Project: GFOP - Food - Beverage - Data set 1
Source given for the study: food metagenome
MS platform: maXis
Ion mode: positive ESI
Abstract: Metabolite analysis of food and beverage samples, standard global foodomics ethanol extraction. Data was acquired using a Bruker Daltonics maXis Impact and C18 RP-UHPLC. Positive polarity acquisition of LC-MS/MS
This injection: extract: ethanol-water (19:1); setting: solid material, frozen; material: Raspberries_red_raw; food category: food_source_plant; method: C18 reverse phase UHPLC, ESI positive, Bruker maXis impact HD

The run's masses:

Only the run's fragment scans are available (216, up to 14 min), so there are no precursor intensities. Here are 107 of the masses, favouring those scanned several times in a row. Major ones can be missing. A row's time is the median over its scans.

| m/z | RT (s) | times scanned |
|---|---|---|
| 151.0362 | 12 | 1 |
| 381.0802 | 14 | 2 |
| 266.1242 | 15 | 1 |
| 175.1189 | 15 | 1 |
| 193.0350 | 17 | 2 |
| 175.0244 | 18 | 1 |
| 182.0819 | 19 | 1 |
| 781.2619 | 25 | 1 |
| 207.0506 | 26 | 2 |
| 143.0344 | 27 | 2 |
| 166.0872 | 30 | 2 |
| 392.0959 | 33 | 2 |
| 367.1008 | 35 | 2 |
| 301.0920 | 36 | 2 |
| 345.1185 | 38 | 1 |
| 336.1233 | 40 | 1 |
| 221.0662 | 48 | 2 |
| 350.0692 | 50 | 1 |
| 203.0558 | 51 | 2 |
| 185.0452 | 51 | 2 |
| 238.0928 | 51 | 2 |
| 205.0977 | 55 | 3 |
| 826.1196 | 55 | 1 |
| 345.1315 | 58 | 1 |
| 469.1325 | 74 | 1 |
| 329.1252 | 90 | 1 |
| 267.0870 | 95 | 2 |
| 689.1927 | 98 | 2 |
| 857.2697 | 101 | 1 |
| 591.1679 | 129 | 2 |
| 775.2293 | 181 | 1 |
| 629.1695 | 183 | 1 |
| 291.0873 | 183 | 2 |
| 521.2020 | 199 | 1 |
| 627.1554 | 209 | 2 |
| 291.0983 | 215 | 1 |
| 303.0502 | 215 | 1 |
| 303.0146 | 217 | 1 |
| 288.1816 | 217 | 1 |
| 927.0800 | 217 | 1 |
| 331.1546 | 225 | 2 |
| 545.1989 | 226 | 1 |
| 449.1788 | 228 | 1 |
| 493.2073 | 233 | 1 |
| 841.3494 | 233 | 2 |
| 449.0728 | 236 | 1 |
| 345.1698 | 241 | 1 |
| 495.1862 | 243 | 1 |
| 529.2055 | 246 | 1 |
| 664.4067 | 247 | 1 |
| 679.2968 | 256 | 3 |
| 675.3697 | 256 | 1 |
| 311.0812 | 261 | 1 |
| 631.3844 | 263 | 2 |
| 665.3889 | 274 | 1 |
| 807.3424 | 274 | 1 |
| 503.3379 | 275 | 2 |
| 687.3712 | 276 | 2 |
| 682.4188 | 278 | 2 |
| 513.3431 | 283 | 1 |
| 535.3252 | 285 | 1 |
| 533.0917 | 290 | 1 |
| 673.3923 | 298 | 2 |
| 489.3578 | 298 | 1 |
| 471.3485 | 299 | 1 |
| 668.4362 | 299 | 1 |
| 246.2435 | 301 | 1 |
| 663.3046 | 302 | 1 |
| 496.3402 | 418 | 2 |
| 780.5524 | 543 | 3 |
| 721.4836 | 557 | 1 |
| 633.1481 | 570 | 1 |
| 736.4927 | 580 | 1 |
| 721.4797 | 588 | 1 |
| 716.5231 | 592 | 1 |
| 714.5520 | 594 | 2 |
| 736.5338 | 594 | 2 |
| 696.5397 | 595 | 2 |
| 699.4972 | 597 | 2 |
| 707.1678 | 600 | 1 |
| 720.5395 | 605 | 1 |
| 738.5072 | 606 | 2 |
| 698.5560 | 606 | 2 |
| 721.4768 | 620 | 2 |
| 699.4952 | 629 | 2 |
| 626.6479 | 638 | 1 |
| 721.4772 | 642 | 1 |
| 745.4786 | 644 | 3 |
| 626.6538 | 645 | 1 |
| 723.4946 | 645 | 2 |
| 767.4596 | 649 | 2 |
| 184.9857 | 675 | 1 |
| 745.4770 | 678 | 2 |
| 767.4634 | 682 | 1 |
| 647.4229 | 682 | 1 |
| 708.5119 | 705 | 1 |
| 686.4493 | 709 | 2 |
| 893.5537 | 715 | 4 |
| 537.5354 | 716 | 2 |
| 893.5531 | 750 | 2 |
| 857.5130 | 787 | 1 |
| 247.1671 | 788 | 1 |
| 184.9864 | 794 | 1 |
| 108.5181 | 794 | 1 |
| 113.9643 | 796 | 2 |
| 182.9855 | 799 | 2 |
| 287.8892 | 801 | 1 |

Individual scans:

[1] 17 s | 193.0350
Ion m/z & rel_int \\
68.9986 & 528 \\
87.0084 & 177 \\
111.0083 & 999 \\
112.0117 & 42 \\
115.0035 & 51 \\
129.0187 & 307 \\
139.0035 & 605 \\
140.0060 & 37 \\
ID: Level 2: Citric acid | C6H8O7 | [M+H]+ | O=C(O)CC(O)(CC(=O)O)C(=O)O Isomers are not excluded. (Carboxylic acids and derivatives).
Fragment ions: 129.0187 C5H5O4+ (loss of CH2O2 + H2O); 115.0035 C4H3O4+ (loss of C2H6O3); 111.0083 C5H3O3+; 87.0084 C3H3O3+

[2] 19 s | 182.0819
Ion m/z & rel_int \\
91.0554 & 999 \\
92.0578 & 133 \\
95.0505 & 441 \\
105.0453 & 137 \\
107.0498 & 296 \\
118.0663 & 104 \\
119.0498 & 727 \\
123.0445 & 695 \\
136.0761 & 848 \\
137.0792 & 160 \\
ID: Neutral formula C9H11NO3 ([M+H]+); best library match Tyrosine, SMILES NC(Cc1ccc(O)cc1)C(=O)O.
Fragment ions: 136.0761 C8H10NO+ tyrosine immonium; 123.0445 C7H7O2+ (loss of C2H5NO); 119.0498 C8H7O+ (loss of CH5NO2); 118.0663 C8H8N+ (loss of CH2O2 + H2O); 107.0498 C7H7O+ hydroxybenzyl; 95.0505 C6H7O+ (loss of C3H5NO2); 91.0554 C7H7+ benzyl/tropylium

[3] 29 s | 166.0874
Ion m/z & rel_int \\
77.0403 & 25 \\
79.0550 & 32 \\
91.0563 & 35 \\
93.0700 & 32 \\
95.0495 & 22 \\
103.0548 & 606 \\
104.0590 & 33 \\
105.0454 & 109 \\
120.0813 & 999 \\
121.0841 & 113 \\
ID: Phenylalanine, C9H11NO2, [M+H]+, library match (level 2). SMILES NC(Cc1ccccc1)C(=O)O. Compound class: Organic acids and derivatives / Carboxylic acids and derivatives.
Fragment ions: 120.0813 C8H10N+ phenylalanine immonium; 103.0548 C8H7+ (loss of CH5NO2); 95.0495 C6H7O+ (loss of C3H5NO); 93.0700 C7H9+ (loss of C2H3NO2); 79.0550 C6H7+ (loss of C3H5NO2)

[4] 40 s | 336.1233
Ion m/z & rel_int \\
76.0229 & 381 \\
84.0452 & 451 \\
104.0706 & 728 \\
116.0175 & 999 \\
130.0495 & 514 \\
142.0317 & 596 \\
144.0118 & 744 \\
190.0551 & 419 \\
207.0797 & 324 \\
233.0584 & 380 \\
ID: Likely Glutathione ethyl ester, CCOC(=O)CNC(=O)C(CS)NC(=O)CCC(N)C(=O)O or a close isomer (C12H21N3O6S, [M+H]+). Class: Carboxylic acids and derivatives.
Fragment ions: 233.0584 C8H13N2O4S+; 207.0797 C7H15N2O3S+; 190.0551 C7H12NO3S+; 144.0118 C5H6NO2S+; 142.0317 C6H8NOS+; 130.0495 C5H8NO3+; 116.0175 C4H6NOS+; 104.0706 C4H10NO2+; 84.0452 C4H6NO+; 76.0229 C2H6NS+

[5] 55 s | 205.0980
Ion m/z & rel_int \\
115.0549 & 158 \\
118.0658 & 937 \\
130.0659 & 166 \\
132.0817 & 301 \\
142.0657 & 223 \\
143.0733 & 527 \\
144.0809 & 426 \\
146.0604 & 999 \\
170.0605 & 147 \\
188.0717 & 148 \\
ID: [M+H]+, C11H12N2O2, NC(Cc1c[nH]c2ccccc12)C(=O)O, Tryptophan [level 2]. Belongs to Organoheterocyclic compounds / Indoles and derivatives.
Fragment ions: 188.0717 C11H10NO2+ (loss of NH3); 170.0605 C11H8NO+ (loss of H2O + NH3); 146.0604 C9H8NO+ (loss of C2H5NO); 144.0809 C10H10N+ (loss of CH3NO2); 143.0733 C10H9N+•; 142.0657 C10H8N+ (loss of CH5NO2); 132.0817 C9H10N+ (loss of C2H3NO2); 130.0659 C9H8N+ indolylmethyl (quinolinium); 118.0658 C8H8N+ (loss of C3H5NO2); 115.0549 C9H7+ (loss of C2H6N2O2)

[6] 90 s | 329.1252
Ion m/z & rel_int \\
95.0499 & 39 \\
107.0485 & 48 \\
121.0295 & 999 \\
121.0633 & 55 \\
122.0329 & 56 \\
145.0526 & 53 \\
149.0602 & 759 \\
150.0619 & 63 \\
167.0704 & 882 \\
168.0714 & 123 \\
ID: Neutral formula C15H20O8 ([M+H]+); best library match 1-(4-hydroxyphenyl)-3-[(2R,3R,4S,5S,6R)-3,4,5-trihydroxy-6-(hydroxymethyl)oxan-2-yl]oxypropan-1-one, SMILES O=C(CCOC1OC(CO)C(O)C(O)C1O)c1ccc(O)cc1. Regioisomers cannot be ruled out by MS2.
Fragment ions: 167.0704 C9H11O3+; 149.0602 C9H9O2+; 121.0295 C7H5O2+

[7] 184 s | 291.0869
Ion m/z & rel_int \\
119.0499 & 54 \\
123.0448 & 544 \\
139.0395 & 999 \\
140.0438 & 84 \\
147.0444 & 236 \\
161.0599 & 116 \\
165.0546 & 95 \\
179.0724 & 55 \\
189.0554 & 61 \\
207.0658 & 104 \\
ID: C15H14O6, seen as [M+H]+. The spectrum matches epicatechin, c1cc(O)c(O)cc1C1Oc2cc(O)cc(O)c2CC1O (MSI level 2). The isomer 3`,4,4`,5,7-Pentahydroxyflavan (Oc1cc(O)c2c(c1)OC(c1ccc(O)c(O)c1)CC2O) fits about as well.
Fragment ions: 207.0658 C11H11O4+ (loss of C4H4O2); 189.0554 C11H9O3+; 165.0546 C9H9O3+; 161.0599 C10H9O2+; 147.0444 C9H7O2+; 139.0395 C7H7O3+; 123.0448 C7H7O2+; 119.0499 C8H7O+

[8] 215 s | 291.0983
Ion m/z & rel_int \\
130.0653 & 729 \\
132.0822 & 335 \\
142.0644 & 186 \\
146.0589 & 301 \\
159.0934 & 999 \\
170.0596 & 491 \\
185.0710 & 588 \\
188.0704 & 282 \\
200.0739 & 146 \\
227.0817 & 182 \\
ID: [M+H]+ of C14H14N2O5; best candidate, uncertain: Malonyltryptophan, O=C(O)CC(=O)NC(Cc1c[nH]c2ccccc12)C(=O)O. Class: Carboxylic acids and derivatives.
Fragment ions: 227.0817 C13H11N2O2+ (loss of CH2O2 + H2O); 188.0704 C11H10NO2+; 185.0710 C11H9N2O+; 170.0596 C11H8NO+; 159.0934 C10H11N2+; 142.0644 C10H8N+; 132.0822 C9H10N+; 130.0653 C9H8N+
Possible structures for C14H14N2O5 [M+H]+ (probability): Malonyltryptophan, O=C(O)CC(=O)NC(Cc1c[nH]c2ccccc12)C(=O)O (0.66); other (0.34)

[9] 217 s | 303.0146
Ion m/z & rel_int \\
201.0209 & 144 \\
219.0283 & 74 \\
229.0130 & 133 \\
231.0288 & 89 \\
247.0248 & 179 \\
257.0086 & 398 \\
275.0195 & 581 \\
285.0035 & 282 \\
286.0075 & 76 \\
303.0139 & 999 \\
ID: Putatively Ellagic acid (C14H6O8, [M+H]+): c1c(O)c(O)c2oc(=O)c3cc(O)c(O)c4oc(=O)c1c2c43.
Fragment ions: 303.0139 C14H7O8+ precursor; 275.0195 C13H7O7+ (loss of CO); 247.0248 C12H7O6+ (loss of C2O2); 231.0288 C12H7O5+ (loss of C2O3); 219.0283 C11H7O5+ (loss of C3O3)

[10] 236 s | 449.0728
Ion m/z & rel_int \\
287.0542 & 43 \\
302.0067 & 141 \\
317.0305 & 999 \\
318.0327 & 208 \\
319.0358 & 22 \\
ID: [M+H]+ of C20H16O12; a weak lead is COc1c(O)cc2c(=O)oc3c(O)c(OC4OCC(O)C(O)C4O)cc4c(=O)oc1c2c34 or something close to it.
Fragment ions: 317.0305 C15H9O8+; 287.0542 C15H11O6+
Possible structures for C20H16O12 [M+H]+ (probability): COc1c(O)cc2c(=O)oc3c(O)c(OC4OCC(O)C(O)C4O)cc4c(=O)oc1c2c34 (0.25); other (0.75)

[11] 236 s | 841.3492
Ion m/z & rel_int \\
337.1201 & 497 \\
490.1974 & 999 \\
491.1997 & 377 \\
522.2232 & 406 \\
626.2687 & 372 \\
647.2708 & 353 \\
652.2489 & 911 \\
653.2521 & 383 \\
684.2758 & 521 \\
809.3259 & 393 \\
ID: [M+H]+ of C41H52N4O15; a weak lead is COC(=O)C1C(=O)c2c([nH]c(Cc3[nH]c(C=O)c(C)c3CCOC3OC(CO)C(O)C(O)C3O)c2C)C1c1[nH]c(CC2NC(=O)C(C(O)CO)=C2C)c(C)c1CCC(=O)O or something close to it. Class: Tetrapyrroles and derivatives.
Fragment ions: 809.3259 C40H49N4O14+ (loss of CH4O)

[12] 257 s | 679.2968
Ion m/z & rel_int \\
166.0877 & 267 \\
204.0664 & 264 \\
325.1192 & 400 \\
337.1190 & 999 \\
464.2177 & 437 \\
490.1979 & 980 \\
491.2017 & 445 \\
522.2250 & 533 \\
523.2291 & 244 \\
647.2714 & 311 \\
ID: [M+H]+ of C35H42N4O10; best candidate, uncertain: Hv-NCC-1, COC(=O)C1C(=O)c2c([nH]c(Cc3[nH]c(C=O)c(C)c3CCO)c2C)C1c1[nH]c(CC2NC(=O)C(C(O)CO)=C2C)c(C)c1CCC(=O)O.
Fragment ions: 647.2714 C34H39N4O9+ (loss of CH4O); 522.2250 C28H32N3O7+; 490.1979 C27H28N3O6+; 464.2177 C26H30N3O5+; 337.1190 C19H17N2O4+; 325.1192 C18H17N2O4+; 204.0664 C11H10NO3+; 166.0877 C9H12NO2+
Possible structures for C35H42N4O10 [M+H]+ (probability): Hv-NCC-1, COC(=O)C1C(=O)c2c([nH]c(Cc3[nH]c(C=O)c(C)c3CCO)c2C)C1c1[nH]c(CC2NC(=O)C(C(O)CO)=C2C)c(C)c1CCC(=O)O (0.69); other (0.31)

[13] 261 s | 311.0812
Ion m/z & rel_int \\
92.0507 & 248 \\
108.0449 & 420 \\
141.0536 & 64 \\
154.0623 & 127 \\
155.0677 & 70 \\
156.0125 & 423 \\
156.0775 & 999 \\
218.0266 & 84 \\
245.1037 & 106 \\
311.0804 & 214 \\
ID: [M+H]+ of C12H14N4O4S, probably Sulfadimethoxine, COc1cc(NS(=O)(=O)c2ccc(N)cc2)nc(OC)n1. Class: Benzene and substituted derivatives.
Fragment ions: 311.0804 C12H15N4O4S+ precursor; 245.1037 C12H13N4O2+ (loss of H2O2S); 156.0775 C6H10N3O2+; 156.0125 C6H6NO2S+; 154.0623 C6H8N3O2+; 108.0449 C6H6NO+; 92.0507 C6H6N+
Possible structures for C12H14N4O4S [M+H]+ (probability): Sulfadimethoxine, COc1cc(NS(=O)(=O)c2ccc(N)cc2)nc(OC)n1 (0.79); sulphamoprine, COc1cc(OC)nc(NS(=O)(=O)c2ccc(N)cc2)n1 (0.09); Sulfadoxine, COc1ncnc(NS(=O)(=O)c2ccc(N)cc2)c1OC (0.05); other (0.07)

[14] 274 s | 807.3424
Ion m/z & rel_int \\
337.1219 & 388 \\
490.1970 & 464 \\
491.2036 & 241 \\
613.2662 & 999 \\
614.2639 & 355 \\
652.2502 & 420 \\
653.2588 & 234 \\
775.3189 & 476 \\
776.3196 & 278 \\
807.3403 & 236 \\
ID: [M+H]+ of C41H50N4O13; a weak lead is C=CC1=C(C)C(Cc2[nH]c(C3c4[nH]c(Cc5[nH]c(C=O)c(C)c5CCOC5OC(CO)C(O)C(O)C5O)c(C)c4C(=O)C3C(=O)OC)c(CCC(=O)O)c2C)NC1=O or something close to it. Class: Tetrapyrroles and derivatives.
Fragment ions: 807.3403 C41H51N4O13+ precursor; 775.3189 C40H47N4O12+ (loss of CH4O); 653.2588 C35H41O12+; 652.2502 C33H38N3O11+

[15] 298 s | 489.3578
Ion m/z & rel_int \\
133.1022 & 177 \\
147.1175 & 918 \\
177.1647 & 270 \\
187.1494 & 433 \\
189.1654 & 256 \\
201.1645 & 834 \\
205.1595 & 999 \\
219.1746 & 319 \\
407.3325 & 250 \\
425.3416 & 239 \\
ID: Level 3: C30H48O5 | [M+H]+ | euscaphic acid or isomer | CC1CCC2(C(=O)O)CCC3(C)C(=CCC4C5(C)CC(O)C(O)C(C)(C)C5CCC43C)C2C1(C)O The spectrum does not separate it from arjunic acid (CC1(C)CCC2(C(=O)O)CCC3(C)C(=CCC4C5(C)CC(O)C(O)C(C)(C)C5CCC43C)C2C1O). Class: Lipids and lipid-like molecules > Prenol lipids.
Fragment ions: 425.3416 C29H45O2+ (loss of CH2O2 + H2O); 407.3325 C29H43O+; 219.1746 C15H23O+; 205.1595 C14H21O+; 201.1645 C15H21+; 189.1654 C14H21+; 187.1494 C14H19+; 177.1647 C13H21+; 147.1175 C11H15+; 133.1022 C10H13+

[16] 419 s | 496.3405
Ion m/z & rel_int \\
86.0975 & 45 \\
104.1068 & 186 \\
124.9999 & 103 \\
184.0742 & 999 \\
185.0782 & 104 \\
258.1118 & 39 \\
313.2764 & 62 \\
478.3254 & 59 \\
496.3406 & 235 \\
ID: LPC 16:0, C24H50NO7P, [M+H]+; lysophosphatidylcholine by its class-specific fragments.
Fragment ions: 496.3406 C24H51NO7P+ precursor; 313.2764 C19H37O3+; 184.0742 C5H15NO4P+; 124.9999 C2H6O4P+; 104.1068 C5H14NO+; 86.0975 C5H12N+

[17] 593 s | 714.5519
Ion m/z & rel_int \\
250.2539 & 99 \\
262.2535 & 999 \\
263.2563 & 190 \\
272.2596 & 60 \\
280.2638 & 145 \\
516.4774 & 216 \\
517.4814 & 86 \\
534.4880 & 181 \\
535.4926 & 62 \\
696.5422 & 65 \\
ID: A weak lead: HexCer 34:2;O3, C40H75NO9, [M+H]+.
Fragment ions: 696.5422 C40H74NO8+ (loss of H2O); 534.4880 C34H64NO3+; 516.4774 C34H62NO2+; 280.2638 C18H34NO+; 272.2596 C16H34NO2+; 262.2535 C18H32N+; 250.2539 C17H32N+

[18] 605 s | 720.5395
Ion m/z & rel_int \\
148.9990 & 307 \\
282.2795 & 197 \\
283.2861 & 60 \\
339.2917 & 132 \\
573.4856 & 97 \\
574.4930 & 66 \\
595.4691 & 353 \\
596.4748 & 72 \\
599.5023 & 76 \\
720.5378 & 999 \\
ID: A weak lead: HexCer 34:2;O2, C40H75NO8, [M+Na]+. This scan alone may not settle the call.
Fragment ions: 720.5378 C40H75NNaO8+ precursor; 339.2917 C21H39O3+; 282.2795 C18H36NO+

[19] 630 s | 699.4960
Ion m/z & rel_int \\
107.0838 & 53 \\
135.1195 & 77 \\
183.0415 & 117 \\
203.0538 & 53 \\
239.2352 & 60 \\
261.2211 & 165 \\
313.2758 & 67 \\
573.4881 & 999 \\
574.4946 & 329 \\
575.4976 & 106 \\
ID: [M+H]+ of C39H71O8P; a weak lead is CCC=CCC=CCC=CCCCCCCCC(=O)OC(COC(=O)CCCCCCCCCCCCCCC)COP(=O)(O)OCC or something close to it.
Fragment ions: 574.4946 C37H66O4+•; 573.4881 C37H65O4+; 313.2758 C19H37O3+; 261.2211 C18H29O+; 183.0415 C5H12O5P+

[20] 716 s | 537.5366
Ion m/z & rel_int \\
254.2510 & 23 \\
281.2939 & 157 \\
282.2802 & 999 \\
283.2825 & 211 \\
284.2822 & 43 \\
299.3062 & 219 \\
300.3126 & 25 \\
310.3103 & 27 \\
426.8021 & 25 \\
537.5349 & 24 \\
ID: [M+H]+ of C34H68N2O2; a weak lead is N-[2-(hexadecanoylamino)ethyl]hexadecanamide, CCCCCCCCCCCCCCCC(=O)NCCNC(=O)CCCCCCCCCCCCCCC or something close to it. Class: Fatty Acyls.
Fragment ions: 537.5349 C34H69N2O2+ precursor; 299.3062 C18H39N2O+; 282.2802 C18H36NO+

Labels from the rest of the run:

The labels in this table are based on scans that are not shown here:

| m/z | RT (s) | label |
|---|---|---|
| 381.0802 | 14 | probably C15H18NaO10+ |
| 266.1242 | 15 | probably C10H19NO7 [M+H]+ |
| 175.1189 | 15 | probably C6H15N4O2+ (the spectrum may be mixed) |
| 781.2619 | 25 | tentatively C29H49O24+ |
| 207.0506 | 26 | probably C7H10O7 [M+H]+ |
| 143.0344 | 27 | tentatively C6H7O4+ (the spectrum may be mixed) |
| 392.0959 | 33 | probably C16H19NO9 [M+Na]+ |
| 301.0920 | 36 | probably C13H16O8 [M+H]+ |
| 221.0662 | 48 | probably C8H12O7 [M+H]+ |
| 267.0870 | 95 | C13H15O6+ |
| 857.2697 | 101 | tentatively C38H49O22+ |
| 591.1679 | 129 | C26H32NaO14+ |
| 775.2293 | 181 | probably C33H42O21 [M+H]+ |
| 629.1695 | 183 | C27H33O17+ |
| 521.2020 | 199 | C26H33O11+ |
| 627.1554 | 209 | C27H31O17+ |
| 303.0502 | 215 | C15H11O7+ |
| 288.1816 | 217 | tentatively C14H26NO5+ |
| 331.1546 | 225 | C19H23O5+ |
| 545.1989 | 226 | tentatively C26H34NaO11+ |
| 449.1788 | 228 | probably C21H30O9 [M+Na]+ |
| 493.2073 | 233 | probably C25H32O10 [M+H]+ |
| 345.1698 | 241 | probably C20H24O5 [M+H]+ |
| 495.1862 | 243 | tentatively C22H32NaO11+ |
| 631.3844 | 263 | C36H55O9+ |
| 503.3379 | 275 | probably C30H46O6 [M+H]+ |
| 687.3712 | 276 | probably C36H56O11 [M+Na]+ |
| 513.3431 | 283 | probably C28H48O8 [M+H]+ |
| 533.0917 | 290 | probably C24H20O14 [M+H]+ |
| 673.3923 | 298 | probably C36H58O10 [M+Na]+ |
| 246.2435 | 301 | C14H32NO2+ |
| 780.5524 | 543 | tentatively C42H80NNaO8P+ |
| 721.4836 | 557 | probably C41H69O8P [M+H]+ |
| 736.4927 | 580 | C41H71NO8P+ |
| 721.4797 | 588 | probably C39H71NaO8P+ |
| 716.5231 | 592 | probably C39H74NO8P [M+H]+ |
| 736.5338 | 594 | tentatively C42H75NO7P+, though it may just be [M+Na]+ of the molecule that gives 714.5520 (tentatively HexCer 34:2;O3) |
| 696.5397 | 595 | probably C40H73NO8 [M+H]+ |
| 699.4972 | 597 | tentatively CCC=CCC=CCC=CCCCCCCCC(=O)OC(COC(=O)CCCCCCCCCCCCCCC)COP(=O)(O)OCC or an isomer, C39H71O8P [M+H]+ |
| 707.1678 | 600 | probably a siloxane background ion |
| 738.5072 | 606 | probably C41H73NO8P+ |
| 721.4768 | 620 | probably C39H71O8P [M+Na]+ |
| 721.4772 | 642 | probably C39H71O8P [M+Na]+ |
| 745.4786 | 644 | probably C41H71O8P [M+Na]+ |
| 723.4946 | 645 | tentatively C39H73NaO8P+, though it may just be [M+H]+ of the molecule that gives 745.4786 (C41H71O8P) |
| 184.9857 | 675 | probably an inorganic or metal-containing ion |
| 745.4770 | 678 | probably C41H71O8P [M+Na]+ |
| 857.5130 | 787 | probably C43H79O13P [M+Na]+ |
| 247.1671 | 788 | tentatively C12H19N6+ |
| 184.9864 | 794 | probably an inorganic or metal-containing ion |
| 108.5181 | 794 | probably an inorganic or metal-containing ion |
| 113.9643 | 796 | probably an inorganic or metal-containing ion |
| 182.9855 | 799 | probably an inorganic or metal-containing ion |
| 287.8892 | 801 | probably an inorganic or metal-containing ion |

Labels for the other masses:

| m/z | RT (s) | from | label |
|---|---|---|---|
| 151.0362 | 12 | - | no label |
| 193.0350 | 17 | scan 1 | putatively Citric acid, C6H8O7 [M+H]+ |
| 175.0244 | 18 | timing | probably [M+H-H2O]+ of the molecule that gives 193.0350 (putatively Citric acid) |
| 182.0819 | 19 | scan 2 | putatively Tyrosine, C9H11NO3 [M+H]+ |
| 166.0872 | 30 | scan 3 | putatively Phenylalanine, C9H11NO2 [M+H]+ |
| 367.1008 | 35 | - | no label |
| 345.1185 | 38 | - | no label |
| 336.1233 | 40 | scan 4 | likely Glutathione ethyl ester or an isomer, C12H21N3O6S [M+H]+ |
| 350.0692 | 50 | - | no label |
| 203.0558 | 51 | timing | probably [M+H-H2O]+ of the molecule that gives 221.0662 (C8H12O7) |
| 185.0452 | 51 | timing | probably [M+H-2H2O]+ of the molecule that gives 221.0662 (C8H12O7) |
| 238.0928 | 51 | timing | probably [M+NH4]+ of the molecule that gives 221.0662 (C8H12O7) |
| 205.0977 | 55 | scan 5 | putatively Tryptophan, C11H12N2O2 [M+H]+ |
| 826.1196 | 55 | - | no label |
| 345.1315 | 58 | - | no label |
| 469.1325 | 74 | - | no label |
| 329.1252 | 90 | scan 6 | putatively 1-(4-hydroxyphenyl)-3-[(2R,3R,4S,5S,6R)-3,4,5-trihydroxy-6-(hydroxymethyl)oxan-2-yl]oxypropan-1-one or an isomer, C15H20O8 [M+H]+ |
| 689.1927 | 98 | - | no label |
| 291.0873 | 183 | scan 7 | putatively epicatechin or an isomer, C15H14O6 [M+H]+ |
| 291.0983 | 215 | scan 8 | tentatively Malonyltryptophan, C14H14N2O5 [M+H]+ |
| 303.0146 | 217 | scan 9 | putatively Ellagic acid, C14H6O8 [M+H]+ |
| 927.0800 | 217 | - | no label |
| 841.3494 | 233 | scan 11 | tentatively COC(=O)C1C(=O)c2c([nH]c(Cc3[nH]c(C=O)c(C)c3CCOC3OC(CO)C(O)C(O)C3O)c2C)C1c1[nH]c(CC2NC(=O)C(C(O)CO)=C2C)c(C)c1CCC(=O)O or an isomer, C41H52N4O15 [M+H]+ |
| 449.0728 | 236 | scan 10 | tentatively COc1c(O)cc2c(=O)oc3c(O)c(OC4OCC(O)C(O)C4O)cc4c(=O)oc1c2c34 or an isomer, C20H16O12 [M+H]+ |
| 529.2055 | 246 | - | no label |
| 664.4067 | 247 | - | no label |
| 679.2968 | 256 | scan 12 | tentatively Hv-NCC-1, C35H42N4O10 [M+H]+ |
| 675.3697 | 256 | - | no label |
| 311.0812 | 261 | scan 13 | likely Sulfadimethoxine, C12H14N4O4S [M+H]+, often an added standard |
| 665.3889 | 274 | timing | probably [M+H]+ of the molecule that gives 687.3712 (C36H56O11) |
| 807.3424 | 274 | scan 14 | tentatively C=CC1=C(C)C(Cc2[nH]c(C3c4[nH]c(Cc5[nH]c(C=O)c(C)c5CCOC5OC(CO)C(O)C(O)C5O)c(C)c4C(=O)C3C(=O)OC)c(CCC(=O)O)c2C)NC1=O or an isomer, C41H50N4O13 [M+H]+ |
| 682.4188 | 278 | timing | probably [M+NH4]+ of the molecule that gives 687.3712 (C36H56O11) |
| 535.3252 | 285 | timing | probably [M+Na]+ of the molecule that gives 513.3431 (C28H48O8) |
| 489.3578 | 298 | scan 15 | tentatively euscaphic acid or an isomer, C30H48O5 [M+H]+ |
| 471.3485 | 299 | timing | probably [M+H-H2O]+ of the molecule that gives 489.3578 (tentatively euscaphic acid or an isomer) |
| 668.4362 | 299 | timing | probably [M+NH4]+ of the molecule that gives 673.3923 (C36H58O10) |
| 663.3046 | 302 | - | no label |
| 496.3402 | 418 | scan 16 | LPC 16:0, C24H50NO7P [M+H]+ |
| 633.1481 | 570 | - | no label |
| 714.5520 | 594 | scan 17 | tentatively HexCer 34:2;O3, C40H75NO9 [M+H]+ |
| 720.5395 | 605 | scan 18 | tentatively HexCer 34:2;O2, C40H75NO8 [M+Na]+ |
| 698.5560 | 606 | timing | probably [M+H]+ of the molecule that gives 720.5395 (tentatively HexCer 34:2;O2) |
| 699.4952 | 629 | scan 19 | tentatively CCC=CCC=CCC=CCCCCCCCC(=O)OC(COC(=O)CCCCCCCCCCCCCCC)COP(=O)(O)OCC or an isomer, C39H71O8P [M+H]+ |
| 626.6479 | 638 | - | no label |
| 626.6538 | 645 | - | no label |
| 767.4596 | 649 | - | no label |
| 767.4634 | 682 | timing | probably [M+2Na-H]+ of the molecule that gives 745.4770 (C41H71O8P) |
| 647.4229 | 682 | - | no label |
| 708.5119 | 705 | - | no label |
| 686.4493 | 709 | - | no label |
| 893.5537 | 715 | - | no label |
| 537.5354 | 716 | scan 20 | tentatively N-[2-(hexadecanoylamino)ethyl]hexadecanamide or an isomer, C34H68N2O2 [M+H]+, usually a lab contaminant |
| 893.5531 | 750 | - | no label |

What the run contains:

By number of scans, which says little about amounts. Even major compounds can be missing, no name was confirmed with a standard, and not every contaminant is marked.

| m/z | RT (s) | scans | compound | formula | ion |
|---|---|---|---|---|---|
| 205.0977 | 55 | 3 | putatively Tryptophan | C11H12N2O2 | [M+H]+ |
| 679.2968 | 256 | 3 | tentatively Hv-NCC-1 | C35H42N4O10 | [M+H]+ |
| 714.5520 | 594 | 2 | tentatively HexCer 34:2;O3 | C40H75NO9 | [M+H]+ |
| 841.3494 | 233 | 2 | tentatively COC(=O)C1C(=O)c2c([nH]c(Cc3[nH]c(C=O)c(C)c3CCOC3OC(CO)C(O)C(O)C3O)c2C)C1c1[nH]c(CC2NC(=O)C(C(O)CO)=C2C)c(C)c1CCC(=O)O or an isomer | C41H52N4O15 | [M+H]+ |
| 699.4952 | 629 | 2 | tentatively CCC=CCC=CCC=CCCCCCCCC(=O)OC(COC(=O)CCCCCCCCCCCCCCC)COP(=O)(O)OCC or an isomer | C39H71O8P | [M+H]+ |
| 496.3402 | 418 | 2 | LPC 16:0 | C24H50NO7P | [M+H]+ |
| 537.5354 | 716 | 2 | tentatively N-[2-(hexadecanoylamino)ethyl]hexadecanamide or an isomer, usually a lab contaminant | C34H68N2O2 | [M+H]+ |
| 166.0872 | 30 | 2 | putatively Phenylalanine | C9H11NO2 | [M+H]+ |
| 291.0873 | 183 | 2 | putatively epicatechin or an isomer | C15H14O6 | [M+H]+ |
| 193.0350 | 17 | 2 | putatively Citric acid | C6H8O7 | [M+H]+ |
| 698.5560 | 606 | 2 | tentatively HexCer 34:2;O2 | C40H75NO8 | probably [M+H]+ |
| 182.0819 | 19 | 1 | putatively Tyrosine | C9H11NO3 | [M+H]+ |
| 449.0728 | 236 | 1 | tentatively COc1c(O)cc2c(=O)oc3c(O)c(OC4OCC(O)C(O)C4O)cc4c(=O)oc1c2c34 or an isomer | C20H16O12 | [M+H]+ |
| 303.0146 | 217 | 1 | putatively Ellagic acid | C14H6O8 | [M+H]+ |
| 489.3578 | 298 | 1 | tentatively euscaphic acid or an isomer | C30H48O5 | [M+H]+ |
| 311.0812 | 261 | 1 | likely Sulfadimethoxine, often an added standard | C12H14N4O4S | [M+H]+ |
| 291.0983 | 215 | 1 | tentatively Malonyltryptophan | C14H14N2O5 | [M+H]+ |
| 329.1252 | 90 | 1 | putatively 1-(4-hydroxyphenyl)-3-[(2R,3R,4S,5S,6R)-3,4,5-trihydroxy-6-(hydroxymethyl)oxan-2-yl]oxypropan-1-one or an isomer | C15H20O8 | [M+H]+ |
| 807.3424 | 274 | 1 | tentatively C=CC1=C(C)C(Cc2[nH]c(C3c4[nH]c(Cc5[nH]c(C=O)c(C)c5CCOC5OC(CO)C(O)C(O)C5O)c(C)c4C(=O)C3C(=O)OC)c(CCC(=O)O)c2C)NC1=O or an isomer | C41H50N4O13 | [M+H]+ |
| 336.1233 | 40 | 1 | likely Glutathione ethyl ester or an isomer | C12H21N3O6S | [M+H]+ |